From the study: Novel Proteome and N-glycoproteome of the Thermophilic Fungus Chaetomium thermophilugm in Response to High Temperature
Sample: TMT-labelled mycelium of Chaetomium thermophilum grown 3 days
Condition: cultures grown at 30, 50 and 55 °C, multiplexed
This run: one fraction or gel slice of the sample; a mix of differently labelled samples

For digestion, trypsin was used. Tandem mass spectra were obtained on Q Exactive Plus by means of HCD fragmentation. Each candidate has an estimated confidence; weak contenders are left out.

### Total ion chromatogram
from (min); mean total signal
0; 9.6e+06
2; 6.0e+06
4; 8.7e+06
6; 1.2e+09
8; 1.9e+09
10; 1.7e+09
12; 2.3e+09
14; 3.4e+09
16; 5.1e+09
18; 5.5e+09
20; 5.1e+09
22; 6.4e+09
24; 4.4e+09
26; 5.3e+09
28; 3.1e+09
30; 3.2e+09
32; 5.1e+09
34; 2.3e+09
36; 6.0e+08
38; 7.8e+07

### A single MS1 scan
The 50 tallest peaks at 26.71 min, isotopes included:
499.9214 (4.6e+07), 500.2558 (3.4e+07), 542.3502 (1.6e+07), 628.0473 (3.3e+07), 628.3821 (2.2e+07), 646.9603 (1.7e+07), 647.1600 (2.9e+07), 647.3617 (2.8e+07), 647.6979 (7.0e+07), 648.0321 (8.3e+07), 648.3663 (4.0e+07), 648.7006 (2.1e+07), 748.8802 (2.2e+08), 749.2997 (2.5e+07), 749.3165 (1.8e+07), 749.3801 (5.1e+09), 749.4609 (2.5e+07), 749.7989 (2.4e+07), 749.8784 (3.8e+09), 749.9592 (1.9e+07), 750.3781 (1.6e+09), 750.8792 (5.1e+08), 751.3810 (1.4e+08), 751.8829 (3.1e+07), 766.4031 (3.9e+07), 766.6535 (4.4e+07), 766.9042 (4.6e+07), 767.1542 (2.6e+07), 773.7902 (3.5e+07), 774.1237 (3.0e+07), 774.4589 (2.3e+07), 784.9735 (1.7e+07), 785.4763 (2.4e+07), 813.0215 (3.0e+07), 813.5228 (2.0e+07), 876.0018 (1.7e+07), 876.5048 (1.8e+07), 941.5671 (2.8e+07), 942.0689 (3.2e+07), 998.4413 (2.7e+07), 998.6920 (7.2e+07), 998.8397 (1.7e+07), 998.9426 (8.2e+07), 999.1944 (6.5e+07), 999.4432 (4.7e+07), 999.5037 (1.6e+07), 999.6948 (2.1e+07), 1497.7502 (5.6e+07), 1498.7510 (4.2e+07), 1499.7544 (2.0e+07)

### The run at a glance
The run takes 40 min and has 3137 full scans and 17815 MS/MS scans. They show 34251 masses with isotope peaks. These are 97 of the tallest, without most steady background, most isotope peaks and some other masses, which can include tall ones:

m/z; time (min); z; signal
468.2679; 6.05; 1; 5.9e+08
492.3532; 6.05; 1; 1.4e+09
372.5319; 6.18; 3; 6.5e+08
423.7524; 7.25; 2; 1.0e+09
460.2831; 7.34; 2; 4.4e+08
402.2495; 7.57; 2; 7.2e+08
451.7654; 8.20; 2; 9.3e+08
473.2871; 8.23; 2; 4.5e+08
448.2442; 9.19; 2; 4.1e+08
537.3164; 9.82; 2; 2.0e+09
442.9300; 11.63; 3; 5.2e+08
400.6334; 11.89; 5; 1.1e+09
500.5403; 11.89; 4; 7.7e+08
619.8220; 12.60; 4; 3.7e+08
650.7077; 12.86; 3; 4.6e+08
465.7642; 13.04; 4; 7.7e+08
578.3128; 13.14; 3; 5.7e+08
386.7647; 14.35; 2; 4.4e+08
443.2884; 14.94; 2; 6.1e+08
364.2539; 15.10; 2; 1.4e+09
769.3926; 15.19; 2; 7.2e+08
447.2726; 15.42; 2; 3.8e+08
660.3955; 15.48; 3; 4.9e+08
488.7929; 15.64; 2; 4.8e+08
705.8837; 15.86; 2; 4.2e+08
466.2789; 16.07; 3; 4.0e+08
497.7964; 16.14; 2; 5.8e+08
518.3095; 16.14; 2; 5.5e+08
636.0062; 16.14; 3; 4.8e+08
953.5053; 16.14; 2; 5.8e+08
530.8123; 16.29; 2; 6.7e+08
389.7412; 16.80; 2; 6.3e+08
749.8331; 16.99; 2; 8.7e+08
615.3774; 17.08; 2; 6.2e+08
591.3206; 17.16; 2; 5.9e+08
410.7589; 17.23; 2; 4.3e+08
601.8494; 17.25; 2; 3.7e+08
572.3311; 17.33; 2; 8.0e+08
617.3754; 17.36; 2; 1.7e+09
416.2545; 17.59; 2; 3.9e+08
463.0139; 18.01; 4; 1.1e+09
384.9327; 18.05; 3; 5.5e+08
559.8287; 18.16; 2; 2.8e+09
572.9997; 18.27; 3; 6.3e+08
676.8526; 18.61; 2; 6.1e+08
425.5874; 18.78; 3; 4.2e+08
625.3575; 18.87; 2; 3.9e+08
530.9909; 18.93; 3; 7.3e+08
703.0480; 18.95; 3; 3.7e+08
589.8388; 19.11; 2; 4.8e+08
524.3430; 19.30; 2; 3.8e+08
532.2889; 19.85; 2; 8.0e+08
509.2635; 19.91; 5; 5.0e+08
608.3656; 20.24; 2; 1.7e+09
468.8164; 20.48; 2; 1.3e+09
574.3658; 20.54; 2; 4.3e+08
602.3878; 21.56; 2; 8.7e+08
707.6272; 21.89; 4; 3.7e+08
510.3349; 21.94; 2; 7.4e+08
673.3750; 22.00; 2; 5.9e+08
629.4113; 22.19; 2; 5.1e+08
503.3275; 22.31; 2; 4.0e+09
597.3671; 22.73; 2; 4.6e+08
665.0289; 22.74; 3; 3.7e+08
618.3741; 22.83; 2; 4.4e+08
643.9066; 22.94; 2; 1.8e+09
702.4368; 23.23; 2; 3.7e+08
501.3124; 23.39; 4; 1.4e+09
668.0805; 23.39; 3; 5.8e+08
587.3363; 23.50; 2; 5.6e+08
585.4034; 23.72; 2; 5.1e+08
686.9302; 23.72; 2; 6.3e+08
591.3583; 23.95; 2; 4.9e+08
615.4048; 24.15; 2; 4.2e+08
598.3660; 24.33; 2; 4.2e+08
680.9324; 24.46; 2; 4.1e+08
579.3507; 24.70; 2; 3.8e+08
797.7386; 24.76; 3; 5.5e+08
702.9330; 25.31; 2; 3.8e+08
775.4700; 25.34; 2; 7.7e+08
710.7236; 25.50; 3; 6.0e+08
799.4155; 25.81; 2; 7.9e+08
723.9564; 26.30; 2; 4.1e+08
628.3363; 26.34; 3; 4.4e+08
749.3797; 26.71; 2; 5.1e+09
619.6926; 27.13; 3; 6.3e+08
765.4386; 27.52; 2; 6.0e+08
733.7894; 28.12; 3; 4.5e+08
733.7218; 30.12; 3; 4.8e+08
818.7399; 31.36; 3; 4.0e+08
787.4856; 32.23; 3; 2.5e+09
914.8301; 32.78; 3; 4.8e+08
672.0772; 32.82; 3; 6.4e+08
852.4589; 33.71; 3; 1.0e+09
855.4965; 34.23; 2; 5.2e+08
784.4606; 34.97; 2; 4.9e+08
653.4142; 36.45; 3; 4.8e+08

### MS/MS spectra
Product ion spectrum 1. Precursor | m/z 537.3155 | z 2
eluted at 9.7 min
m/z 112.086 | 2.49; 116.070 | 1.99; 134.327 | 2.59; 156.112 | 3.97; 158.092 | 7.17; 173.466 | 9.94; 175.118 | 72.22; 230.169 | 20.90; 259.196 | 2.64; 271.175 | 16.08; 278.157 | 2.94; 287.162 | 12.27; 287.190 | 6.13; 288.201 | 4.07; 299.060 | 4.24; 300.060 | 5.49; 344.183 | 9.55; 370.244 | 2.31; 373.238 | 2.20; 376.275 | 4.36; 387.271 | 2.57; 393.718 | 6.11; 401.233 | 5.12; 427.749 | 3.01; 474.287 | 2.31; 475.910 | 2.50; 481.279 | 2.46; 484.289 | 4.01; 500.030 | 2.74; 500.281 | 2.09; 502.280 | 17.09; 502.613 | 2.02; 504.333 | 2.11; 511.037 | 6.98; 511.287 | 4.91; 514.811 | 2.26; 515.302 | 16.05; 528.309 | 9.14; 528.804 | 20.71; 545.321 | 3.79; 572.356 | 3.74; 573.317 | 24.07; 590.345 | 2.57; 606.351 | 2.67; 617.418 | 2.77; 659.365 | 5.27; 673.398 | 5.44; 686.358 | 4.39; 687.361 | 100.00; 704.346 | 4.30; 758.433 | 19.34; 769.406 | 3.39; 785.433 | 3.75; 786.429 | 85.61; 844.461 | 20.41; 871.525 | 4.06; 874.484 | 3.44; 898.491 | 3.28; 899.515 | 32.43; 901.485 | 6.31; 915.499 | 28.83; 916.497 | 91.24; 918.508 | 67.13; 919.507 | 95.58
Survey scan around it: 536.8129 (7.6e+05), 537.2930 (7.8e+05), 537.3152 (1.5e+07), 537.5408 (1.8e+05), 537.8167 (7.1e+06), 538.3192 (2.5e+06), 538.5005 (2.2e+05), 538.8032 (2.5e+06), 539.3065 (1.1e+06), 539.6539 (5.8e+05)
Proposed peptide: (+229.16)-GNTANVIR - 0.99
Protein: ADP/ATP translocase (CTHT_0015330, G0S1Y8, Chaetomium thermophilum)
Peaks accounted for:
m/z 112.086 | 2.49 imm(R-17); 116.070 | 1.99 ?; 134.327 | 2.59 ?; 156.112 | 3.97 ?; 158.092 | 7.17 y1-17; 173.466 | 9.94 ?; 175.118 | 72.22 y1; 230.169 | 20.90 tag ion; 259.196 | 2.64 a1; 271.175 | 16.08 y2-17; 278.157 | 2.94 ?; 287.162 | 12.27 ?; 287.190 | 6.13 b1; 288.201 | 4.07 y2; 299.060 | 4.24 ?; 300.060 | 5.49 ?; 344.183 | 9.55 ?; 370.244 | 2.31 y3-17; 373.238 | 2.20 a2; 376.275 | 4.36 ?; 387.271 | 2.57 y3; 393.718 | 6.11 ?; 401.233 | 5.12 b2; 427.749 | 3.01 ?; 474.287 | 2.31 a3; 475.910 | 2.50 ?; 481.279 | 2.46 ?; 484.289 | 4.01 y4-17; 500.030 | 2.74 ?; 500.281 | 2.09 ?; 502.280 | 17.09 b3; 502.613 | 2.02 ?; 504.333 | 2.11 ?; 511.037 | 6.98 ?; 511.287 | 4.91 ?; 514.811 | 2.26 ?; 515.302 | 16.05 ?; 528.309 | 9.14 p-18(2+); 528.804 | 20.71 p-17(2+); 545.321 | 3.79 a4; 572.356 | 3.74 y5; 573.317 | 24.07 b4; 590.345 | 2.57 ?; 606.351 | 2.67 ?; 617.418 | 2.77 ?; 659.365 | 5.27 a5; 673.398 | 5.44 y6; 686.358 | 4.39 ?; 687.361 | 100.00 b5; 704.346 | 4.30 ?; 758.433 | 19.34 a6; 769.406 | 3.39 b6-17; 785.433 | 3.75 ?; 786.429 | 85.61 b6; 844.461 | 20.41 ?; 871.525 | 4.06 ?; 874.484 | 3.44 ?; 898.491 | 3.28 ?; 899.515 | 32.43 b7; 901.485 | 6.31 ?; 915.499 | 28.83 ?; 916.497 | 91.24 ?; 918.508 | 67.13 ?; 919.507 | 95.58 ?

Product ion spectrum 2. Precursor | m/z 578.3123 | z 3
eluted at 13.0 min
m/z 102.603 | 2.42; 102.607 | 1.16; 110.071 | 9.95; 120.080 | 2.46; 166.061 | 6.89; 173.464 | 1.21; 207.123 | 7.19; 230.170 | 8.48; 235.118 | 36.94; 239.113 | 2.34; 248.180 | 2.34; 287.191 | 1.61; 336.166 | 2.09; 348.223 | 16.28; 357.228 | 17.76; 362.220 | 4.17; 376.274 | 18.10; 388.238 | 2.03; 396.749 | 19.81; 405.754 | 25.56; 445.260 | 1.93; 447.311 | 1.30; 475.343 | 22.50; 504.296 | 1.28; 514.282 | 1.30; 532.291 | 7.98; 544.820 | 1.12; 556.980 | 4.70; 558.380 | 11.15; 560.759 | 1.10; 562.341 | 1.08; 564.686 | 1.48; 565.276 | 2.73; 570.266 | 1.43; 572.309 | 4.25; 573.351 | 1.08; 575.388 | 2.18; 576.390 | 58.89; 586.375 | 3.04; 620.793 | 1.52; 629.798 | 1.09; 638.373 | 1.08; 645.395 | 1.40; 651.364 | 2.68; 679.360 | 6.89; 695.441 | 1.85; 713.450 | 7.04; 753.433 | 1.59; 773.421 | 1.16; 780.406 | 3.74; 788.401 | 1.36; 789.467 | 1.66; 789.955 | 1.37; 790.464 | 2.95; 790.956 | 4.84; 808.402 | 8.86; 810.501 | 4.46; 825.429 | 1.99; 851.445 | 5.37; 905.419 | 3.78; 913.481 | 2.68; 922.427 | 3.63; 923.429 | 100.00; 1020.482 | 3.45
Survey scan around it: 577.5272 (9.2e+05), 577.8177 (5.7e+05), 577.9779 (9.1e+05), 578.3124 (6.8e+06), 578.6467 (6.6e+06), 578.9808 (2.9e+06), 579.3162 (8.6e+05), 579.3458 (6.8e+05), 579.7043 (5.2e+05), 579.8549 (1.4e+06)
Proposed peptide: (+229.16)-GTGSFEDPHTVK(+229.16) - 0.99
Protein: Dihydrolipoamide dehydrogenase (CTHT_0048590, G0SB20, Chaetomium thermophilum)
Peaks accounted for:
m/z 102.603 | 2.42 ?; 102.607 | 1.16 ?; 110.071 | 9.95 imm(H); 120.080 | 2.46 imm(F); 166.061 | 6.89 ?; 173.464 | 1.21 ?; 207.123 | 7.19 int. PH-28; 230.170 | 8.48 tag ion; 235.118 | 36.94 int. PH; 239.113 | 2.34 int. HT; 248.180 | 2.34 ?; 287.191 | 1.61 b1; 336.166 | 2.09 int. PHT; 348.223 | 16.28 y4-18(2+); 357.228 | 17.76 y4(2+); 362.220 | 4.17 ?; 376.274 | 18.10 y1; 388.238 | 2.03 b2; 396.749 | 19.81 y5-18(2+); 405.754 | 25.56 y5(2+); 445.260 | 1.93 b3; 447.311 | 1.30 ?; 475.343 | 22.50 y2; 504.296 | 1.28 a4; 514.282 | 1.30 b4-18; 532.291 | 7.98 b4; 544.820 | 1.12 ?; 556.980 | 4.70 ?; 558.380 | 11.15 y3-18; 560.759 | 1.10 ?; 562.341 | 1.08 ?; 564.686 | 1.48 ?; 565.276 | 2.73 ?; 570.266 | 1.43 b9-18(2+); 572.309 | 4.25 p-18(3+); 573.351 | 1.08 ?; 575.388 | 2.18 ?; 576.390 | 58.89 y3; 586.375 | 3.04 ?; 620.793 | 1.52 b10-18(2+); 629.798 | 1.09 b10(2+); 638.373 | 1.08 ?; 645.395 | 1.40 ?; 651.364 | 2.68 a5; 679.360 | 6.89 b5; 695.441 | 1.85 y4-18; 713.450 | 7.04 y4; 753.433 | 1.59 ?; 773.421 | 1.16 ?; 780.406 | 3.74 a6; 788.401 | 1.36 ?; 789.467 | 1.66 ?; 789.955 | 1.37 ?; 790.464 | 2.95 ?; 790.956 | 4.84 ?; 808.402 | 8.86 b6; 810.501 | 4.46 y5; 825.429 | 1.99 ?; 851.445 | 5.37 ?; 905.419 | 3.78 b7-18; 913.481 | 2.68 ?; 922.427 | 3.63 ?; 923.429 | 100.00 b7; 1020.482 | 3.45 b8

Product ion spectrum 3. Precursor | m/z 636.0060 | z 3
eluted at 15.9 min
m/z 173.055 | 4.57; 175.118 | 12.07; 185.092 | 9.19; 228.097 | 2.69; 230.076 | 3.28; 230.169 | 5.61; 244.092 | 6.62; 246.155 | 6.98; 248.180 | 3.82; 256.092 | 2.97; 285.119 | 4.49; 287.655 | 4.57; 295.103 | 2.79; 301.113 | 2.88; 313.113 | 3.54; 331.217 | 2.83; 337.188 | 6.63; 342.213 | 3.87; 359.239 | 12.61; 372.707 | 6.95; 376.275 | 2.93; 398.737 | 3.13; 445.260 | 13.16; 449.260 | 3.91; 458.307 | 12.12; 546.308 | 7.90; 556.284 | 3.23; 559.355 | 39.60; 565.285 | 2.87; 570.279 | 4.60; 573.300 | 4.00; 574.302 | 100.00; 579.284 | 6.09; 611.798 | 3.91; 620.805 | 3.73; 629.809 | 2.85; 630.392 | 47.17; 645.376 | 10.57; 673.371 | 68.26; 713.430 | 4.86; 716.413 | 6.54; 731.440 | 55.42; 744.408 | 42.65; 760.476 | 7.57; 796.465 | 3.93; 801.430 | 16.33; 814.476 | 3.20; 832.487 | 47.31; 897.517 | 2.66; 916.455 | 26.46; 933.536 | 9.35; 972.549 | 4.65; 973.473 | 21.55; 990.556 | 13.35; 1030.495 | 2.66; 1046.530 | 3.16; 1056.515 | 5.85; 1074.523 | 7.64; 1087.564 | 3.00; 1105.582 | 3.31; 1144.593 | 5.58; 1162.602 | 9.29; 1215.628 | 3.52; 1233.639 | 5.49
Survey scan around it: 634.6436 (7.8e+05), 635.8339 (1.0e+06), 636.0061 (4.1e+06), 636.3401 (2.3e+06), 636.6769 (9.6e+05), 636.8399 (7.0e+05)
Proposed peptide: (+229.16)-TNEVAGDGTTTATVLAR - 0.99
Protein: Mitochondrial heat shock protein 60-like protein (CTHT_0006080, G0RYB3, Chaetomium thermophilum)
Peaks accounted for:
m/z 173.055 | 4.57 int. GD; 175.118 | 12.07 y1; 185.092 | 9.19 ?; 228.097 | 2.69 ?; 230.076 | 3.28 int. GDG; 230.169 | 5.61 tag ion; 244.092 | 6.62 int. NE; 246.155 | 6.98 y2; 248.180 | 3.82 ?; 256.092 | 2.97 ?; 285.119 | 4.49 ?; 287.655 | 4.57 ?; 295.103 | 2.79 ?; 301.113 | 2.88 int. AGDG; 313.113 | 3.54 ?; 331.217 | 2.83 b1; 337.188 | 6.63 ?; 342.213 | 3.87 y3-17; 359.239 | 12.61 y3; 372.707 | 6.95 ?; 376.275 | 2.93 ?; 398.737 | 3.13 ?; 445.260 | 13.16 b2; 449.260 | 3.91 ?; 458.307 | 12.12 y4; 546.308 | 7.90 a3; 556.284 | 3.23 ?; 559.355 | 39.60 y5; 565.285 | 2.87 ?; 570.279 | 4.60 ?; 573.300 | 4.00 ?; 574.302 | 100.00 b3; 579.284 | 6.09 ?; 611.798 | 3.91 ?; 620.805 | 3.73 ?; 629.809 | 2.85 ?; 630.392 | 47.17 y6; 645.376 | 10.57 a4; 673.371 | 68.26 b4; 713.430 | 4.86 y7-18; 716.413 | 6.54 a5; 731.440 | 55.42 y7; 744.408 | 42.65 b5; 760.476 | 7.57 ?; 796.465 | 3.93 ?; 801.430 | 16.33 b6; 814.476 | 3.20 y8-18; 832.487 | 47.31 y8; 897.517 | 2.66 ?; 916.455 | 26.46 b7; 933.536 | 9.35 y9; 972.549 | 4.65 y10-18; 973.473 | 21.55 b8; 990.556 | 13.35 y10; 1030.495 | 2.66 ?; 1046.530 | 3.16 a9; 1056.515 | 5.85 b9-18; 1074.523 | 7.64 b9; 1087.564 | 3.00 y11-18; 1105.582 | 3.31 y11; 1144.593 | 5.58 y12-18; 1162.602 | 9.29 y12; 1215.628 | 3.52 y13-18; 1233.639 | 5.49 y13

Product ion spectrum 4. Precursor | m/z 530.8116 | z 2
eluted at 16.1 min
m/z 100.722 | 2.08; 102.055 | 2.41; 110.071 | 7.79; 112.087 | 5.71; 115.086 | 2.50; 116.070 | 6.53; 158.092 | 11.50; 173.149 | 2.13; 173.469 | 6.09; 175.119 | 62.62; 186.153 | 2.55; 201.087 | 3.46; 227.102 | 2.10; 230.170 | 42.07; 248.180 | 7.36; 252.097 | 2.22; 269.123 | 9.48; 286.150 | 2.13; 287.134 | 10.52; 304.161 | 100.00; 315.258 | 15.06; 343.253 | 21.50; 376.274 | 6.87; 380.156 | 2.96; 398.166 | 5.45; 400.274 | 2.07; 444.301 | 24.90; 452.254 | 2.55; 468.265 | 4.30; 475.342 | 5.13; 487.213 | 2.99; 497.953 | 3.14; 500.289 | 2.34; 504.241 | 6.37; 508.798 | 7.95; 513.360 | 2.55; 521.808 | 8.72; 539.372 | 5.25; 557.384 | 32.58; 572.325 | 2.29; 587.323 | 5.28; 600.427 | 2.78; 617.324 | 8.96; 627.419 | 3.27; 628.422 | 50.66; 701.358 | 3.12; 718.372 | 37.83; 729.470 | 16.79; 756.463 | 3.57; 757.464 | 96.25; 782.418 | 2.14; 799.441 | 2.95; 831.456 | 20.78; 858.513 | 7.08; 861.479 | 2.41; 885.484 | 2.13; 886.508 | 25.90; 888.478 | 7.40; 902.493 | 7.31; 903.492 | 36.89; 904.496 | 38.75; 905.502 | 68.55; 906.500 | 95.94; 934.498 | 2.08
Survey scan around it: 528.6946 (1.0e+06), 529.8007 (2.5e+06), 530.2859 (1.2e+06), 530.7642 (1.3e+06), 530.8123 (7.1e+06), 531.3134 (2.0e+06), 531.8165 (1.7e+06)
Proposed peptide: (+229.16)-LTIAEER - 0.99
Protein: 40S ribosomal protein S4 (CTHT_0012920, G0S1A6, Chaetomium thermophilum)
Peaks accounted for:
m/z 100.722 | 2.08 ?; 102.055 | 2.41 imm(E); 110.071 | 7.79 ?; 112.087 | 5.71 imm(R-17); 115.086 | 2.50 ?; 116.070 | 6.53 ?; 158.092 | 11.50 y1-17; 173.149 | 2.13 ?; 173.469 | 6.09 ?; 175.119 | 62.62 y1; 186.153 | 2.55 ?; 201.087 | 3.46 int. AE; 227.102 | 2.10 ?; 230.170 | 42.07 tag ion; 248.180 | 7.36 ?; 252.097 | 2.22 ?; 269.123 | 9.48 ?; 286.150 | 2.13 y2-18; 287.134 | 10.52 y2-17; 304.161 | 100.00 y2; 315.258 | 15.06 a1; 343.253 | 21.50 b1; 376.274 | 6.87 ?; 380.156 | 2.96 ?; 398.166 | 5.45 ?; 400.274 | 2.07 ?; 444.301 | 24.90 b2; 452.254 | 2.55 ?; 468.265 | 4.30 ?; 475.342 | 5.13 ?; 487.213 | 2.99 y4-17; 497.953 | 3.14 ?; 500.289 | 2.34 ?; 504.241 | 6.37 y4; 508.798 | 7.95 ?; 513.360 | 2.55 ?; 521.808 | 8.72 p-18(2+); 539.372 | 5.25 b3-18; 557.384 | 32.58 b3; 572.325 | 2.29 ?; 587.323 | 5.28 ?; 600.427 | 2.78 a4; 617.324 | 8.96 y5; 627.419 | 3.27 ?; 628.422 | 50.66 b4; 701.358 | 3.12 ?; 718.372 | 37.83 y6; 729.470 | 16.79 a5; 756.463 | 3.57 ?; 757.464 | 96.25 b5; 782.418 | 2.14 ?; 799.441 | 2.95 ?; 831.456 | 20.78 ?; 858.513 | 7.08 a6; 861.479 | 2.41 ?; 885.484 | 2.13 ?; 886.508 | 25.90 b6; 888.478 | 7.40 ?; 902.493 | 7.31 ?; 903.492 | 36.89 ?; 904.496 | 38.75 ?; 905.502 | 68.55 ?; 906.500 | 95.94 ?; 934.498 | 2.08 ?

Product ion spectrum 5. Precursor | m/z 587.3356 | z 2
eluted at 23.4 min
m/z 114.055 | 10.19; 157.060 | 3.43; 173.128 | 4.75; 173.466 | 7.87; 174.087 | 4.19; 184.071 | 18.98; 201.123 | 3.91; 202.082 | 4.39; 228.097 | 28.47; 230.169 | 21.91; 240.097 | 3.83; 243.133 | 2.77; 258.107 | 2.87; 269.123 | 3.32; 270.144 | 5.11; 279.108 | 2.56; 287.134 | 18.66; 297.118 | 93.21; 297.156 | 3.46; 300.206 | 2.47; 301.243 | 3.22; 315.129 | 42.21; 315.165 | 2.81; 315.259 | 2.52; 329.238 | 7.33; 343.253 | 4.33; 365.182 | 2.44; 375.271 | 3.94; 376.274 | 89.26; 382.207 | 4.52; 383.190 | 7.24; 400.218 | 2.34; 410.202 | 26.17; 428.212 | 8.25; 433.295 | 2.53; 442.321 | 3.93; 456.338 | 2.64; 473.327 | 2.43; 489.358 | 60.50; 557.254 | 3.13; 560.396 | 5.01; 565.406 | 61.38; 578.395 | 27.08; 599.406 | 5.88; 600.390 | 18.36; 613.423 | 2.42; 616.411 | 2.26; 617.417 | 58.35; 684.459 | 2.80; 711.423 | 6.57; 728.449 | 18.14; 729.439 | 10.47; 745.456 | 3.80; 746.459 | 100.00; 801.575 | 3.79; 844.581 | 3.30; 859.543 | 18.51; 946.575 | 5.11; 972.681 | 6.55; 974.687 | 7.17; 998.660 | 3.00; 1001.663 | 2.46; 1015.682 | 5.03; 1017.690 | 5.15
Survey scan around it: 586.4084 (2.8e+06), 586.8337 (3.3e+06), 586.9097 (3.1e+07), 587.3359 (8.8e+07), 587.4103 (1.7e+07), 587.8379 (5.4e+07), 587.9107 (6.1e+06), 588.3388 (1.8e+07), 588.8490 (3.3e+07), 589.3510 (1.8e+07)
Proposed peptide: (+42.01)-ANSLEQLK(+229.16) - 0.99
Protein: Transaldolase (CTHT_0013420, G0S1F6, Chaetomium thermophilum)
Peaks accounted for:
m/z 114.055 | 10.19 b1; 157.060 | 3.43 ?; 173.128 | 4.75 int. SL-28; 173.466 | 7.87 ?; 174.087 | 4.19 int. NS-28; 184.071 | 18.98 int. NS-18; 201.123 | 3.91 int. SL; 202.082 | 4.39 int. NS; 228.097 | 28.47 b2; 230.169 | 21.91 tag ion; 240.097 | 3.83 int. EQ-18; 243.133 | 2.77 int. LE; 258.107 | 2.87 int. EQ; 269.123 | 3.32 ?; 270.144 | 5.11 ?; 279.108 | 2.56 ?; 287.134 | 18.66 a3; 297.118 | 93.21 b3-18; 297.156 | 3.46 int. NSL-18; 300.206 | 2.47 ?; 301.243 | 3.22 ?; 315.129 | 42.21 b3; 315.165 | 2.81 int. NSL; 315.259 | 2.52 ?; 329.238 | 7.33 ?; 343.253 | 4.33 ?; 365.182 | 2.44 ?; 375.271 | 3.94 ?; 376.274 | 89.26 y1; 382.207 | 4.52 ?; 383.190 | 7.24 ?; 400.218 | 2.34 a4; 410.202 | 26.17 b4-18; 428.212 | 8.25 b4; 433.295 | 2.53 ?; 442.321 | 3.93 ?; 456.338 | 2.64 ?; 473.327 | 2.43 ?; 489.358 | 60.50 y2; 557.254 | 3.13 b5; 560.396 | 5.01 ?; 565.406 | 61.38 ?; 578.395 | 27.08 ?; 599.406 | 5.88 y3-18; 600.390 | 18.36 y3-17; 613.423 | 2.42 ?; 616.411 | 2.26 ?; 617.417 | 58.35 y3; 684.459 | 2.80 ?; 711.423 | 6.57 ?; 728.449 | 18.14 y4-18; 729.439 | 10.47 y4-17; 745.456 | 3.80 ?; 746.459 | 100.00 y4; 801.575 | 3.79 ?; 844.581 | 3.30 ?; 859.543 | 18.51 y5; 946.575 | 5.11 y6; 972.681 | 6.55 ?; 974.687 | 7.17 ?; 998.660 | 3.00 ?; 1001.663 | 2.46 ?; 1015.682 | 5.03 ?; 1017.690 | 5.15 ?

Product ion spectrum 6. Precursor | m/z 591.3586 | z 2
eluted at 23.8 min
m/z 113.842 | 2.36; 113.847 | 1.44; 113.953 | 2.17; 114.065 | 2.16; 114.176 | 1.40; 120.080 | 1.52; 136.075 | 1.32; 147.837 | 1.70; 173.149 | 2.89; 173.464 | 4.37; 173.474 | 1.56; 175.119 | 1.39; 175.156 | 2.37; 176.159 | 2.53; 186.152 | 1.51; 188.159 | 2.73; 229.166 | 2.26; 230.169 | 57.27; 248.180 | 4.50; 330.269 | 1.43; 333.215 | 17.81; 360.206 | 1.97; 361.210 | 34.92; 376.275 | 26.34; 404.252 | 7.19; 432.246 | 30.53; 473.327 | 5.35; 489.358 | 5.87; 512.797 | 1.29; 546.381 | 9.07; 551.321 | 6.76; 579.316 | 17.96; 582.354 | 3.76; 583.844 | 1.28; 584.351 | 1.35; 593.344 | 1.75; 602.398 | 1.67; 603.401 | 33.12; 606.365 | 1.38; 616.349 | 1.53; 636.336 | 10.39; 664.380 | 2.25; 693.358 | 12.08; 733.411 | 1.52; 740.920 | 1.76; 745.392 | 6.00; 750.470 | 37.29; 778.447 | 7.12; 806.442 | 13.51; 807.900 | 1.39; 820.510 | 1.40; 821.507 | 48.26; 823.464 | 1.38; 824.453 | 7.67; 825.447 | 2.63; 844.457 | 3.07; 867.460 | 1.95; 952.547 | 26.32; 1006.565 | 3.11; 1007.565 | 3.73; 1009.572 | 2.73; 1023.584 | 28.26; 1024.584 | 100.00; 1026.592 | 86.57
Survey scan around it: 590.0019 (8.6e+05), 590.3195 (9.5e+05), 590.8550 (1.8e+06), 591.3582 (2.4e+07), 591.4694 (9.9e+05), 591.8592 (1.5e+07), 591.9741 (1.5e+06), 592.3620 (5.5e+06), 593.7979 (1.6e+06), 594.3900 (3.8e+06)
Proposed peptide: (+229.16)-MAFGGLK(+229.16) - 0.99
Protein: Cytochrome c (CTHT_0002850, G0RZG2, Chaetomium thermophilum)
Peaks accounted for:
m/z 113.842 | 2.36 ?; 113.847 | 1.44 ?; 113.953 | 2.17 ?; 114.065 | 2.16 ?; 114.176 | 1.40 ?; 120.080 | 1.52 imm(F); 136.075 | 1.32 ?; 147.837 | 1.70 ?; 173.149 | 2.89 ?; 173.464 | 4.37 ?; 173.474 | 1.56 ?; 175.119 | 1.39 ?; 175.156 | 2.37 ?; 176.159 | 2.53 ?; 186.152 | 1.51 ?; 188.159 | 2.73 ?; 229.166 | 2.26 ?; 230.169 | 57.27 tag ion; 248.180 | 4.50 ?; 330.269 | 1.43 ?; 333.215 | 17.81 a1; 360.206 | 1.97 ?; 361.210 | 34.92 b1; 376.275 | 26.34 y1; 404.252 | 7.19 a2; 432.246 | 30.53 b2; 473.327 | 5.35 ?; 489.358 | 5.87 y2; 512.797 | 1.29 ?; 546.381 | 9.07 y3; 551.321 | 6.76 a3; 579.316 | 17.96 b3; 582.354 | 3.76 p-18(2+); 583.844 | 1.28 ?; 584.351 | 1.35 ?; 593.344 | 1.75 ?; 602.398 | 1.67 ?; 603.401 | 33.12 y4; 606.365 | 1.38 ?; 616.349 | 1.53 ?; 636.336 | 10.39 b4; 664.380 | 2.25 ?; 693.358 | 12.08 b5; 733.411 | 1.52 ?; 740.920 | 1.76 ?; 745.392 | 6.00 ?; 750.470 | 37.29 y5; 778.447 | 7.12 a6; 806.442 | 13.51 b6; 807.900 | 1.39 ?; 820.510 | 1.40 ?; 821.507 | 48.26 y6; 823.464 | 1.38 ?; 824.453 | 7.67 ?; 825.447 | 2.63 ?; 844.457 | 3.07 ?; 867.460 | 1.95 ?; 952.547 | 26.32 ?; 1006.565 | 3.11 ?; 1007.565 | 3.73 ?; 1009.572 | 2.73 ?; 1023.584 | 28.26 ?; 1024.584 | 100.00 ?; 1026.592 | 86.57 ?

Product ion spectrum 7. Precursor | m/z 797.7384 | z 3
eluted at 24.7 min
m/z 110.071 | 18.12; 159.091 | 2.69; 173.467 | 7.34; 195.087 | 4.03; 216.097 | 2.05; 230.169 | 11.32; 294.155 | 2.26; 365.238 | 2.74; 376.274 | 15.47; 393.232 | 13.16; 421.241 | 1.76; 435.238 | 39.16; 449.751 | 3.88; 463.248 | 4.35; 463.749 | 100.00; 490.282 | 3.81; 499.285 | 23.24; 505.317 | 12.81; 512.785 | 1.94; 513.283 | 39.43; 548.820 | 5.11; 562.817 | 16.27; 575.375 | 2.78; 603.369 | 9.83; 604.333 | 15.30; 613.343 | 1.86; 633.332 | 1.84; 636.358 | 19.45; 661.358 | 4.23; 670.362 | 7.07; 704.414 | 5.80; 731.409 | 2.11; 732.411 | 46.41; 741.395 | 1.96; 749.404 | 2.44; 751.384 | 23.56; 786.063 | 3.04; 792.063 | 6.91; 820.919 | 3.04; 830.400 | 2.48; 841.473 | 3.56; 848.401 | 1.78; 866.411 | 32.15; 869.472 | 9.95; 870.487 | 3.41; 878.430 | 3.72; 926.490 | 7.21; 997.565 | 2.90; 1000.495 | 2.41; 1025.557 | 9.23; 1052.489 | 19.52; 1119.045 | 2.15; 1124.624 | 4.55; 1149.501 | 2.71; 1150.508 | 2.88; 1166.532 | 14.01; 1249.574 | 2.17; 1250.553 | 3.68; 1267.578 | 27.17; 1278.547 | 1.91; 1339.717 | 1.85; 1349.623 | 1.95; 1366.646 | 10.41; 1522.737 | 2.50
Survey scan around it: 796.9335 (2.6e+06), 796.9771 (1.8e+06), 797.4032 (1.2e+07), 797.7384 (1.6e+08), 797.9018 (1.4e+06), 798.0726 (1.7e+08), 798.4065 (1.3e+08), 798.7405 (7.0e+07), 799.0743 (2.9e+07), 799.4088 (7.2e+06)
Proposed peptide: (+229.16)-YPIEHGVVTNWDDMEK(+229.16) - 0.99
Protein: Actin (CTHT_0062070, G0SE15, Chaetomium thermophilum)
Peaks accounted for:
m/z 110.071 | 18.12 imm(H); 159.091 | 2.69 imm(W); 173.467 | 7.34 ?; 195.087 | 4.03 int. HG; 216.097 | 2.05 int. TN; 230.169 | 11.32 tag ion; 294.155 | 2.26 int. HGV; 365.238 | 2.74 a1; 376.274 | 15.47 y1; 393.232 | 13.16 b1; 421.241 | 1.76 ?; 435.238 | 39.16 b5(2+); 449.751 | 3.88 ?; 463.248 | 4.35 ?; 463.749 | 100.00 b6(2+); 490.282 | 3.81 b2; 499.285 | 23.24 ?; 505.317 | 12.81 y2; 512.785 | 1.94 ?; 513.283 | 39.43 b7(2+); 548.820 | 5.11 ?; 562.817 | 16.27 b8(2+); 575.375 | 2.78 a3; 603.369 | 9.83 b3; 604.333 | 15.30 b9-18(2+); 613.343 | 1.86 b9(2+); 633.332 | 1.84 int. PIEHGV; 636.358 | 19.45 y3; 661.358 | 4.23 b10-18(2+); 670.362 | 7.07 b10(2+); 704.414 | 5.80 a4; 731.409 | 2.11 ?; 732.411 | 46.41 b4; 741.395 | 1.96 ?; 749.404 | 2.44 ?; 751.384 | 23.56 y4; 786.063 | 3.04 ?; 792.063 | 6.91 p-17(3+); 820.919 | 3.04 b12(2+); 830.400 | 2.48 y12(2+); 841.473 | 3.56 a5; 848.401 | 1.78 y5-18; 866.411 | 32.15 y5; 869.472 | 9.95 b5; 870.487 | 3.41 ?; 878.430 | 3.72 b13(2+); 926.490 | 7.21 b6; 997.565 | 2.90 a7; 1000.495 | 2.41 ?; 1025.557 | 9.23 b7; 1052.489 | 19.52 y6; 1119.045 | 2.15 ?; 1124.624 | 4.55 b8; 1149.501 | 2.71 y7-17; 1150.508 | 2.88 y7-17 M+1; 1166.532 | 14.01 y7; 1249.574 | 2.17 y8-18; 1250.553 | 3.68 y8-17; 1267.578 | 27.17 y8; 1278.547 | 1.91 ?; 1339.717 | 1.85 b10; 1349.623 | 1.95 y9-17; 1366.646 | 10.41 y9; 1522.737 | 2.50 y11

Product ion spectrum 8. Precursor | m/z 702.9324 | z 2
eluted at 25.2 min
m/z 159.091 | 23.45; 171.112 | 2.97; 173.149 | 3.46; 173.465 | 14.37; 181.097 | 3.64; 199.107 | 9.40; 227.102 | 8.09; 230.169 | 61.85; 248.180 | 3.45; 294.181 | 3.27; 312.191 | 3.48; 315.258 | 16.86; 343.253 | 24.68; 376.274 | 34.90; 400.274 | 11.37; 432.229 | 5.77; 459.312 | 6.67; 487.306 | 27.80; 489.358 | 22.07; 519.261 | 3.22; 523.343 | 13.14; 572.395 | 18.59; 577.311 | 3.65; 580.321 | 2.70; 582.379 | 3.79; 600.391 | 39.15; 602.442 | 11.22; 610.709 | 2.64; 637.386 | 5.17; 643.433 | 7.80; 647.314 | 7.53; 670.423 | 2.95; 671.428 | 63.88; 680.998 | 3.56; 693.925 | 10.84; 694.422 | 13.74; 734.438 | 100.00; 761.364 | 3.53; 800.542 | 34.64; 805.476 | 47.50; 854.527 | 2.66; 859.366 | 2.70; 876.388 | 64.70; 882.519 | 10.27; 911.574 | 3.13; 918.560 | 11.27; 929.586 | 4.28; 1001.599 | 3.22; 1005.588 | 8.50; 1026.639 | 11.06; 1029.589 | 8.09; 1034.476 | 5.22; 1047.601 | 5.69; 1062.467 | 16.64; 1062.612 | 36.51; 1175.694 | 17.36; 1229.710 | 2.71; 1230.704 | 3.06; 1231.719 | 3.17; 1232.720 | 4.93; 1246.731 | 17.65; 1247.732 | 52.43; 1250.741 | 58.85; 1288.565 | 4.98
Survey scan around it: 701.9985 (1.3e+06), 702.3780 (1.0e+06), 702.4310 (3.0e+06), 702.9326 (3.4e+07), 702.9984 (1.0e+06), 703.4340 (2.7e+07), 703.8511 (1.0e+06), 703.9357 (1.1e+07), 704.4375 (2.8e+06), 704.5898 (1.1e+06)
Proposed peptide: (+229.16)-LGSIAPNFK(+229.16) - 0.99
Protein: Putative mitochondrial peroxiredoxin prx1 protein (CTHT_0047710, G0SAT5, Chaetomium thermophilum)
Peaks accounted for:
m/z 159.091 | 23.45 ?; 171.112 | 2.97 ?; 173.149 | 3.46 ?; 173.465 | 14.37 ?; 181.097 | 3.64 ?; 199.107 | 9.40 ?; 227.102 | 8.09 ?; 230.169 | 61.85 tag ion; 248.180 | 3.45 ?; 294.181 | 3.27 ?; 312.191 | 3.48 ?; 315.258 | 16.86 a1; 343.253 | 24.68 b1; 376.274 | 34.90 y1; 400.274 | 11.37 b2; 432.229 | 5.77 ?; 459.312 | 6.67 a3; 487.306 | 27.80 b3; 489.358 | 22.07 ?; 519.261 | 3.22 ?; 523.343 | 13.14 y2; 572.395 | 18.59 a4; 577.311 | 3.65 ?; 580.321 | 2.70 ?; 582.379 | 3.79 b4-18; 600.391 | 39.15 b4; 602.442 | 11.22 ?; 610.709 | 2.64 ?; 637.386 | 5.17 y3; 643.433 | 7.80 a5; 647.314 | 7.53 ?; 670.423 | 2.95 ?; 671.428 | 63.88 b5; 680.998 | 3.56 ?; 693.925 | 10.84 p-18(2+); 694.422 | 13.74 p-17(2+); 734.438 | 100.00 y4; 761.364 | 3.53 ?; 800.542 | 34.64 ?; 805.476 | 47.50 y5; 854.527 | 2.66 a7; 859.366 | 2.70 ?; 876.388 | 64.70 ?; 882.519 | 10.27 b7; 911.574 | 3.13 ?; 918.560 | 11.27 y6; 929.586 | 4.28 ?; 1001.599 | 3.22 a8; 1005.588 | 8.50 y7; 1026.639 | 11.06 ?; 1029.589 | 8.09 b8; 1034.476 | 5.22 ?; 1047.601 | 5.69 ?; 1062.467 | 16.64 ?; 1062.612 | 36.51 y8; 1175.694 | 17.36 ?; 1229.710 | 2.71 ?; 1230.704 | 3.06 ?; 1231.719 | 3.17 ?; 1232.720 | 4.93 ?; 1246.731 | 17.65 ?; 1247.732 | 52.43 ?; 1250.741 | 58.85 ?; 1288.565 | 4.98 ?

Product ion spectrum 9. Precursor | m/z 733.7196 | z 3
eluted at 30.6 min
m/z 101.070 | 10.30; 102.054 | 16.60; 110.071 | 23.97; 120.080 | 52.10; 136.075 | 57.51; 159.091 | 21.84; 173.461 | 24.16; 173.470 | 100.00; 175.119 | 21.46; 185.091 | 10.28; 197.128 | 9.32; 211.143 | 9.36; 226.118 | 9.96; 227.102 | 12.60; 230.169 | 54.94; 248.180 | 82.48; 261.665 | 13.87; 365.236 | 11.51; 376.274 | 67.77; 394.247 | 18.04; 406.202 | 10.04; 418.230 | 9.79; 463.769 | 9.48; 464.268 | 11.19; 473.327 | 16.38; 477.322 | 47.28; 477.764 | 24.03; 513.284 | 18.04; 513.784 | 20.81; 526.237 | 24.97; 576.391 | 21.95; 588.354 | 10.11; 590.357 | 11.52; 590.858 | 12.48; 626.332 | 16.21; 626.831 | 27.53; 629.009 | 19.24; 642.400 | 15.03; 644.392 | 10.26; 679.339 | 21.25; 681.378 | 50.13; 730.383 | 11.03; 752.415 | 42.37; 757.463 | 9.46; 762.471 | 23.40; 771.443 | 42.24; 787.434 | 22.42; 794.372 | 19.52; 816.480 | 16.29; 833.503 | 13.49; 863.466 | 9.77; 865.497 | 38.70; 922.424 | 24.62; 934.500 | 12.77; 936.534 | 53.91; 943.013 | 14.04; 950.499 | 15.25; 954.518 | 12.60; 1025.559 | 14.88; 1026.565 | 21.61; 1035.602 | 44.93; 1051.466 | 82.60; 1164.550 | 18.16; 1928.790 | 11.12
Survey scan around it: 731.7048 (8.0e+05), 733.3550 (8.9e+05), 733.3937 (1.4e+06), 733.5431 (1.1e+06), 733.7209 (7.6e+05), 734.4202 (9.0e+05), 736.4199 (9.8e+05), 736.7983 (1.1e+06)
Proposed peptide: (+229.16)-MGFNDQEIVALAGAHALGR - 0.99
Protein: Peroxidase (CTHT_0054130, G0SBM7, Chaetomium thermophilum)
Peaks accounted for:
m/z 101.070 | 10.30 imm(Q); 102.054 | 16.60 imm(E); 110.071 | 23.97 imm(H); 120.080 | 52.10 imm(F); 136.075 | 57.51 ?; 159.091 | 21.84 ?; 173.461 | 24.16 ?; 173.470 | 100.00 ?; 175.119 | 21.46 y1; 185.091 | 10.28 ?; 197.128 | 9.32 ?; 211.143 | 9.36 ?; 226.118 | 9.96 ?; 227.102 | 12.60 ?; 230.169 | 54.94 tag ion; 248.180 | 82.48 ?; 261.665 | 13.87 ?; 365.236 | 11.51 ?; 376.274 | 67.77 ?; 394.247 | 18.04 ?; 406.202 | 10.04 ?; 418.230 | 9.79 b2; 463.769 | 9.48 ?; 464.268 | 11.19 ?; 473.327 | 16.38 ?; 477.322 | 47.28 ?; 477.764 | 24.03 ?; 513.284 | 18.04 ?; 513.784 | 20.81 ?; 526.237 | 24.97 ?; 576.391 | 21.95 ?; 588.354 | 10.11 ?; 590.357 | 11.52 ?; 590.858 | 12.48 ?; 626.332 | 16.21 ?; 626.831 | 27.53 ?; 629.009 | 19.24 ?; 642.400 | 15.03 ?; 644.392 | 10.26 ?; 679.339 | 21.25 b4; 681.378 | 50.13 y7; 730.383 | 11.03 ?; 752.415 | 42.37 y8; 757.463 | 9.46 ?; 762.471 | 23.40 ?; 771.443 | 42.24 ?; 787.434 | 22.42 ?; 794.372 | 19.52 b5; 816.480 | 16.29 ?; 833.503 | 13.49 ?; 863.466 | 9.77 ?; 865.497 | 38.70 y9; 922.424 | 24.62 b6; 934.500 | 12.77 ?; 936.534 | 53.91 y10; 943.013 | 14.04 ?; 950.499 | 15.25 ?; 954.518 | 12.60 ?; 1025.559 | 14.88 ?; 1026.565 | 21.61 ?; 1035.602 | 44.93 y11; 1051.466 | 82.60 b7; 1164.550 | 18.16 b8; 1928.790 | 11.12 ?

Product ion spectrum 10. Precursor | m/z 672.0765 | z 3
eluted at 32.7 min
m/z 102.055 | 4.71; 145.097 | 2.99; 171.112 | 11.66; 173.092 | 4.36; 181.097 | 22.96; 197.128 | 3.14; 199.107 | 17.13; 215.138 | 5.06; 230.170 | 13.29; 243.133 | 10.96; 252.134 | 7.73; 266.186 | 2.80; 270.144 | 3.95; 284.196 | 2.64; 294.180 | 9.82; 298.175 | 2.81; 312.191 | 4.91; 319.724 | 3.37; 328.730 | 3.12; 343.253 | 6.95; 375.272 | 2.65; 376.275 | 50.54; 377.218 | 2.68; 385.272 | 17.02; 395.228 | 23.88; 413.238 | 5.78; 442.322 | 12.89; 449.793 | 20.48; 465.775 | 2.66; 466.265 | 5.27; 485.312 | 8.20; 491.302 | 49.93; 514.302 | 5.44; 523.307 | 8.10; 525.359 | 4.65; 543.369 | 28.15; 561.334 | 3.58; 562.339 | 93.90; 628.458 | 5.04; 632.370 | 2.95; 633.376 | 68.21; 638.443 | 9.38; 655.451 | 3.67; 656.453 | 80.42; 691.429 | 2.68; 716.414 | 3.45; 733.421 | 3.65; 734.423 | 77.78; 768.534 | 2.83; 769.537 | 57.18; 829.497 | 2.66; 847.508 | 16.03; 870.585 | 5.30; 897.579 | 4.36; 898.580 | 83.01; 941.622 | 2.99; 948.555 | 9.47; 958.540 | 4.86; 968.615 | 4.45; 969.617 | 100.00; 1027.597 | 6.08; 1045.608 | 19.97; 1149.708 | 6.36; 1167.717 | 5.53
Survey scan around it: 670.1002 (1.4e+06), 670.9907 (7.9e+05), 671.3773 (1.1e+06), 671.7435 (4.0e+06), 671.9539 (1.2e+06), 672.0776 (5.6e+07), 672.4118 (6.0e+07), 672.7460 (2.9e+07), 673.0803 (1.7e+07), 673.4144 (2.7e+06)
Proposed peptide: (+229.16)-LVTILEAPTLTAADK(+229.16) - 0.99
Protein: ATP synthase subunit 5, mitochondrial (CTHT_0005850, G0RY90, Chaetomium thermophilum)
Peaks accounted for:
m/z 102.055 | 4.71 imm(E); 145.097 | 2.99 int. TA-28; 171.112 | 11.66 int. PT-28; 173.092 | 4.36 int. TA; 181.097 | 22.96 int. PT-18; 197.128 | 3.14 int. TI-18; 199.107 | 17.13 int. PT; 215.138 | 5.06 int. TI; 230.170 | 13.29 tag ion; 243.133 | 10.96 int. LE; 252.134 | 7.73 int. APT-18; 266.186 | 2.80 ?; 270.144 | 3.95 int. APT; 284.196 | 2.64 ?; 294.180 | 9.82 int. PTL-18; 298.175 | 2.81 ?; 312.191 | 4.91 int. PTL; 319.724 | 3.37 ?; 328.730 | 3.12 ?; 343.253 | 6.95 b1; 375.272 | 2.65 ?; 376.275 | 50.54 y1; 377.218 | 2.68 ?; 385.272 | 17.02 ?; 395.228 | 23.88 ?; 413.238 | 5.78 int. PTLT; 442.322 | 12.89 b2; 449.793 | 20.48 ?; 465.775 | 2.66 y7-18(2+); 466.265 | 5.27 y7-17(2+); 485.312 | 8.20 ?; 491.302 | 49.93 y2; 514.302 | 5.44 y8-18(2+); 523.307 | 8.10 y8(2+); 525.359 | 4.65 b3-18; 543.369 | 28.15 b3; 561.334 | 3.58 ?; 562.339 | 93.90 y3; 628.458 | 5.04 a4; 632.370 | 2.95 ?; 633.376 | 68.21 y4; 638.443 | 9.38 b4-18; 655.451 | 3.67 ?; 656.453 | 80.42 b4; 691.429 | 2.68 ?; 716.414 | 3.45 y5-18; 733.421 | 3.65 ?; 734.423 | 77.78 y5; 768.534 | 2.83 ?; 769.537 | 57.18 b5; 829.497 | 2.66 y6-18; 847.508 | 16.03 y6; 870.585 | 5.30 a6; 897.579 | 4.36 ?; 898.580 | 83.01 b6; 941.622 | 2.99 a7; 948.555 | 9.47 y7; 958.540 | 4.86 ?; 968.615 | 4.45 ?; 969.617 | 100.00 b7; 1027.597 | 6.08 y8-18; 1045.608 | 19.97 y8; 1149.708 | 6.36 b9-18; 1167.717 | 5.53 b9

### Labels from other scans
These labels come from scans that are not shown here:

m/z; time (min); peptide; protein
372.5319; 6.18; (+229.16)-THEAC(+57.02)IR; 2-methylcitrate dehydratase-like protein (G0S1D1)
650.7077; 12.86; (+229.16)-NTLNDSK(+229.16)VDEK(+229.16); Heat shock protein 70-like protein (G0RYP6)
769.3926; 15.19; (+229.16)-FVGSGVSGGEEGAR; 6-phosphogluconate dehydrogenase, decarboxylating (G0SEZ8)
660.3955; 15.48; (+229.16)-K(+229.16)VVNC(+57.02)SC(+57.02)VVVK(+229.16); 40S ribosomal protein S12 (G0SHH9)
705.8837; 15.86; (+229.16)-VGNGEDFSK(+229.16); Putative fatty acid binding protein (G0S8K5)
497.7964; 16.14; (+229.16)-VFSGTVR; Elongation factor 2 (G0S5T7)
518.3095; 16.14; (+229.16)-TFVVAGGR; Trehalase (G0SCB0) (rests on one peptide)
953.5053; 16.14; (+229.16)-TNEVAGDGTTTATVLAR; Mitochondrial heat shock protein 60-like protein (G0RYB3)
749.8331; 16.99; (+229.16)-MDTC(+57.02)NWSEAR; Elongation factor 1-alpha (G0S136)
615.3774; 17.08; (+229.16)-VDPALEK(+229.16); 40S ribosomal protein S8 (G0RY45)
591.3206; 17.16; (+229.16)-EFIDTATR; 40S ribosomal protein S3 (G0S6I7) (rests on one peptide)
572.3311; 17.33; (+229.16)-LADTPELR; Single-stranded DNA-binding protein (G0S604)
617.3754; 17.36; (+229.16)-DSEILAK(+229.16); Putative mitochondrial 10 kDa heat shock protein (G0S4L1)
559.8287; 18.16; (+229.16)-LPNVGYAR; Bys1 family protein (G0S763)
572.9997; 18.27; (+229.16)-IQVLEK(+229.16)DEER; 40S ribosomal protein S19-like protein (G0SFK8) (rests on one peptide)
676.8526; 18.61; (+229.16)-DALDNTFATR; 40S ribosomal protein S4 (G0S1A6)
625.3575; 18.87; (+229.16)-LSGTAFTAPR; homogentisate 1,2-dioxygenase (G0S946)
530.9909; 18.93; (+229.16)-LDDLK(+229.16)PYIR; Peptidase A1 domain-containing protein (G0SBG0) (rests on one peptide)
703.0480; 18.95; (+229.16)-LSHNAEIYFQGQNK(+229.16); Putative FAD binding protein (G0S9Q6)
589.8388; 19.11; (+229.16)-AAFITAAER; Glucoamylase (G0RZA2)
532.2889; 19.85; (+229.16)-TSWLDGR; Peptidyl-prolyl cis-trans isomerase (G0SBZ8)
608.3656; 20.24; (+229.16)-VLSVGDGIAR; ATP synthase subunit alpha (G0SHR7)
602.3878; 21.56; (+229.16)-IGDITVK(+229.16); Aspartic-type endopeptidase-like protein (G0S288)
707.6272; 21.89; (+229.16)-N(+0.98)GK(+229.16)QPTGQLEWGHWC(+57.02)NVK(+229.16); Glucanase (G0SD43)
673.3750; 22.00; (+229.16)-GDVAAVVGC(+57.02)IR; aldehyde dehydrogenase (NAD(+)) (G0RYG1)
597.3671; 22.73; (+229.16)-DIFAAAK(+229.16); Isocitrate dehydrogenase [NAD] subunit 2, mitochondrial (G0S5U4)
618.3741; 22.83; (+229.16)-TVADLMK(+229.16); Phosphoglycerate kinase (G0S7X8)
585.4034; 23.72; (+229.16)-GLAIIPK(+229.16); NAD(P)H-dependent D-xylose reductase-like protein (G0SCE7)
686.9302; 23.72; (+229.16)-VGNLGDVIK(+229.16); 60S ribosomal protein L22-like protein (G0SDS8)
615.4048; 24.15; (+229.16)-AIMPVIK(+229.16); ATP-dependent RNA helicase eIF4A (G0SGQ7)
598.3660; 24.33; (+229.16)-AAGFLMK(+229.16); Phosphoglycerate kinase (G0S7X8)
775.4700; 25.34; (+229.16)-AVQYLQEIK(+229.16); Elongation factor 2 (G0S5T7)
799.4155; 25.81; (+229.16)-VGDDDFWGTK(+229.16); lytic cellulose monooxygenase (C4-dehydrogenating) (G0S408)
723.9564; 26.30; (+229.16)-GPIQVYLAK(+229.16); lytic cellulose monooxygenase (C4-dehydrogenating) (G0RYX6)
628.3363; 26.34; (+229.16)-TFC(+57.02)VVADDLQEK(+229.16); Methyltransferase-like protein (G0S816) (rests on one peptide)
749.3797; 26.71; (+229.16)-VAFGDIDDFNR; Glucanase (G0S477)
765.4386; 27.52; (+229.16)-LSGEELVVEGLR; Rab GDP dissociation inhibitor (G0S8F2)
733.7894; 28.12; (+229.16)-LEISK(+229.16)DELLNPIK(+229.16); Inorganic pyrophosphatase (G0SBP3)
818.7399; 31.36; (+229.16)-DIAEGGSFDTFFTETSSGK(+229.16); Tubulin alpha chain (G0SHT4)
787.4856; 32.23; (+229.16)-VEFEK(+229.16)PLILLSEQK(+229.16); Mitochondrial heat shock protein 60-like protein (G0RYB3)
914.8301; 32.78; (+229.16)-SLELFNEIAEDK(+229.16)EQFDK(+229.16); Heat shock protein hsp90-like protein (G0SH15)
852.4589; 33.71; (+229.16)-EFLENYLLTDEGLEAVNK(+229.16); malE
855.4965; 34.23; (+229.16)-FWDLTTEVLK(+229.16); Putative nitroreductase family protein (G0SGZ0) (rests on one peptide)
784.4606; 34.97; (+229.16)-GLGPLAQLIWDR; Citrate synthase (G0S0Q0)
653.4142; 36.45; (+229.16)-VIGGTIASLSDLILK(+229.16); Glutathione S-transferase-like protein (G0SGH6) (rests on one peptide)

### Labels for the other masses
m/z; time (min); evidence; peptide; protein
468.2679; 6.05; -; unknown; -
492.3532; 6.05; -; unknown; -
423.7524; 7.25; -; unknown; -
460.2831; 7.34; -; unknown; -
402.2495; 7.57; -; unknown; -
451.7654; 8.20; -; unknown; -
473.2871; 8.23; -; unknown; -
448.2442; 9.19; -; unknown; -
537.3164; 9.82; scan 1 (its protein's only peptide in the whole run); (+229.16)-GNTANVIR; ADP/ATP translocase (G0S1Y8) (rests on one peptide)
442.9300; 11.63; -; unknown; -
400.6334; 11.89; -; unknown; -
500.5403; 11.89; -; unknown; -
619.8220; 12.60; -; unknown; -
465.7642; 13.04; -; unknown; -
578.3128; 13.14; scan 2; (+229.16)-GTGSFEDPHTVK(+229.16); CTHT_0048590
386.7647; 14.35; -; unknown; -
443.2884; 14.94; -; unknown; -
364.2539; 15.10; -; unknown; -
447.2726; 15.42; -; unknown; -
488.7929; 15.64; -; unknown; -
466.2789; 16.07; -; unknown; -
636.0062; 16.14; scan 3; (+229.16)-TNEVAGDGTTTATVLAR; Mitochondrial heat shock protein 60-like protein (G0RYB3)
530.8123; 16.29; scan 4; (+229.16)-LTIAEER; 40S ribosomal protein S4 (G0S1A6)
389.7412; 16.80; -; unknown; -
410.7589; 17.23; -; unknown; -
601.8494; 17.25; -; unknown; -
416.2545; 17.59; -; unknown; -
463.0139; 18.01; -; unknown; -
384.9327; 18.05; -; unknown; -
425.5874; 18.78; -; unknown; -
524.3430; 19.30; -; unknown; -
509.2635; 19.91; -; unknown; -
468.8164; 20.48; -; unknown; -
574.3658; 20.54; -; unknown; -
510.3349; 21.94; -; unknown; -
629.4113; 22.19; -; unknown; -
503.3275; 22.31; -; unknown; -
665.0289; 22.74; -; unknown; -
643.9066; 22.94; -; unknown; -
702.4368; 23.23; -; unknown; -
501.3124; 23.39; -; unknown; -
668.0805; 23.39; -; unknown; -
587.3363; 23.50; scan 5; (+42.01)-ANSLEQLK(+229.16); Transaldolase (G0S1F6)
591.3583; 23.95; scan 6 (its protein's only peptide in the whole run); (+229.16)-MAFGGLK(+229.16); Cytochrome c (G0RZG2) (rests on one peptide)
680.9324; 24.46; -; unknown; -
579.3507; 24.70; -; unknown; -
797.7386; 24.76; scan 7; (+229.16)-YPIEHGVVTNWDDMEK(+229.16); Actin (G0SE15)
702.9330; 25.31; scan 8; (+229.16)-LGSIAPNFK(+229.16); Putative mitochondrial peroxiredoxin prx1 protein (G0SAT5)
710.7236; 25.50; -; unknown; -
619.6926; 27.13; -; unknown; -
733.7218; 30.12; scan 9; (+229.16)-MGFNDQEIVALAGAHALGR; Peroxidase (G0SBM7)
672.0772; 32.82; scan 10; (+229.16)-LVTILEAPTLTAADK(+229.16); ATP synthase subunit 5, mitochondrial (G0RY90)

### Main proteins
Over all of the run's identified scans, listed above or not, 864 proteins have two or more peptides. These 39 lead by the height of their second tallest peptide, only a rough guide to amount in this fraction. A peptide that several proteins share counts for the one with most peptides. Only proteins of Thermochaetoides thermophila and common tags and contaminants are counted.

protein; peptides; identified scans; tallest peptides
40S ribosomal protein S4 (CTHT_0012920, G0S1A6, Chaetomium thermophilum); 4; 8; 6.7e+08 6.1e+08 2.5e+07
Mitochondrial heat shock protein 60-like protein (CTHT_0006080, G0RYB3, Chaetomium thermophilum); 11; 47; 2.5e+09 5.8e+08 2.4e+08
Elongation factor 2 (CTHT_0033570, G0S5T7, Chaetomium thermophilum); 12; 22; 7.7e+08 5.8e+08 9.2e+07
Phosphoglycerate kinase (CTHT_0037370, G0S7X8, Chaetomium thermophilum); 7; 16; 4.4e+08 4.2e+08 5.7e+07
Heat shock protein hsp90-like protein (CTHT_0068330, G0SH15, Chaetomium thermophilum); 7; 19; 4.8e+08 3.3e+08 2.8e+08
40S ribosomal protein S16-like protein (CTHT_0054540, G0SBR7, Chaetomium thermophilum); 4; 8; 3.2e+08 3.1e+08 1.4e+08
Maltose/maltodextrin-binding periplasmic protein (malE, P0AEX9, Escherichia coli); 5; 27; 1.0e+09 2.7e+08 1.9e+08
Histone H2A (CTHT_0048200, G0SAY1, Chaetomium thermophilum); 2; 9; 9.4e+08 2.7e+08
Dihydrolipoamide dehydrogenase (CTHT_0048590, G0SB20, Chaetomium thermophilum); 7; 16; 5.7e+08 2.6e+08 1.8e+08
Glucoamylase (CTHT_0002240, G0RZA2, Chaetomium thermophilum); 26; 53; 4.8e+08 2.3e+08 9.1e+07
Actin (CTHT_0062070, G0SE15, Chaetomium thermophilum); 8; 20; 5.5e+08 2.3e+08 1.3e+07
Tubulin alpha chain (CTHT_0073290, G0SHT4, Chaetomium thermophilum); 6; 17; 4.0e+08 2.3e+08 2.3e+07
lytic cellulose monooxygenase (C4-dehydrogenating) (CTHT_0000930, G0RYX6, Chaetomium thermophilum); 4; 8; 4.1e+08 2.3e+08 6.5e+07
Elongation factor 1-alpha (CTHT_0012210, G0S136, Chaetomium thermophilum); 13; 27; 8.7e+08 2.2e+08 1.9e+08
Rab GDP dissociation inhibitor (CTHT_0029670, G0S8F2, Chaetomium thermophilum); 4; 11; 6.0e+08 2.2e+08 1.7e+08
Heat shock protein 70-like protein (CTHT_0007430, G0RYP6, Chaetomium thermophilum); 8; 16; 4.6e+08 2.1e+08 1.2e+08
lytic cellulose monooxygenase (C4-dehydrogenating) (CTHT_0022130, G0S408, Chaetomium thermophilum); 7; 15; 7.9e+08 2.1e+08 1.4e+08
Putative mitochondrial peroxiredoxin prx1 protein (CTHT_0047710, G0SAT5, Chaetomium thermophilum); 5; 12; 3.8e+08 2.0e+08 1.5e+07
40S ribosomal protein S12 (CTHT_0070080, G0SHH9, Chaetomium thermophilum); 4; 11; 4.9e+08 1.9e+08 6.8e+06
ATP citrate synthase (CTHT_0015970, G0S248, Chaetomium thermophilum); 4; 7; 2.7e+08 1.9e+08 3.1e+07
Calnexin-like protein (CTHT_0053590, G0SBH4, Chaetomium thermophilum); 6; 13; 3.4e+08 1.7e+08 1.4e+08
Ketol-acid reductoisomerase, mitochondrial (CTHT_0051680, G0SDG3, Chaetomium thermophilum); 4; 8; 3.0e+08 1.7e+08 4.4e+06
Transaldolase (CTHT_0013420, G0S1F6, Chaetomium thermophilum); 4; 22; 5.6e+08 1.6e+08 1.1e+07
alpha-amylase (CTHT_0020660, G0S3D9, Chaetomium thermophilum); 9; 15; 1.8e+08 1.6e+08 1.0e+08
Probable Xaa-Pro aminopeptidase P (CTHT_0022480, G0S4E0, Chaetomium thermophilum); 5; 11; 2.4e+08 1.6e+08 8.3e+07
Argininosuccinate synthase (CTHT_0016030, G0S254, Chaetomium thermophilum); 4; 5; 3.3e+08 1.6e+08 7.4e+07
ATP citrate synthase (CTHT_0015950, G0S246, Chaetomium thermophilum); 7; 12; 3.0e+08 1.5e+08 1.4e+08
Pyruvate kinase (CTHT_0017880, G0S2N6, Chaetomium thermophilum); 4; 9; 2.3e+08 1.5e+08 6.4e+06
Putative mitochondrial 10 kDa heat shock protein (CTHT_0031390, G0S4L1, Chaetomium thermophilum); 4; 8; 1.7e+09 1.5e+08 1.2e+08
UDP-galactopyranose mutase-like protein (CTHT_0002740, G0RZF1, Chaetomium thermophilum); 6; 13; 2.7e+08 1.4e+08 1.0e+08
Septin-like protein (CTHT_0032480, G0S572, Chaetomium thermophilum); 6; 10; 2.7e+08 1.4e+08 5.1e+07
6-phosphogluconate dehydrogenase, decarboxylating (CTHT_0060270, G0SEZ8, Chaetomium thermophilum); 5; 12; 7.2e+08 1.3e+08 6.8e+07
NAD(P)H-dependent D-xylose reductase-like protein (CTHT_0056950, G0SCE7, Chaetomium thermophilum); 3; 6; 5.1e+08 1.3e+08 2.0e+07
60S ribosomal protein L16-like protein (CTHT_0068840, G0SH61, Chaetomium thermophilum); 2; 3; 2.3e+08 1.3e+08
UTP--glucose-1-phosphate uridylyltransferase (CTHT_0053750, G0SBJ0, Chaetomium thermophilum); 7; 13; 3.0e+08 1.2e+08 4.7e+07
Dihydrolipoyllysine-residue acetyltransferase component of pyruvate dehydrogenase complex, mitochondrial (CTHT_0032020, G0S4X6, Chaetomium thermophilum); 4; 12; 2.5e+08 1.2e+08 1.0e+08
T-complex protein 1 subunit gamma (CTHT_0002430, G0RZC0, Chaetomium thermophilum); 8; 11; 1.8e+08 1.2e+08 6.4e+07
Glutathione S-transferase-like protein (CTHT_0020140, G0S391, Chaetomium thermophilum); 2; 5; 3.5e+08 1.2e+08
Branched-chain-amino-acid aminotransferase (CTHT_0062930, G0SE93, Chaetomium thermophilum); 8; 16; 1.6e+08 1.1e+08 9.5e+07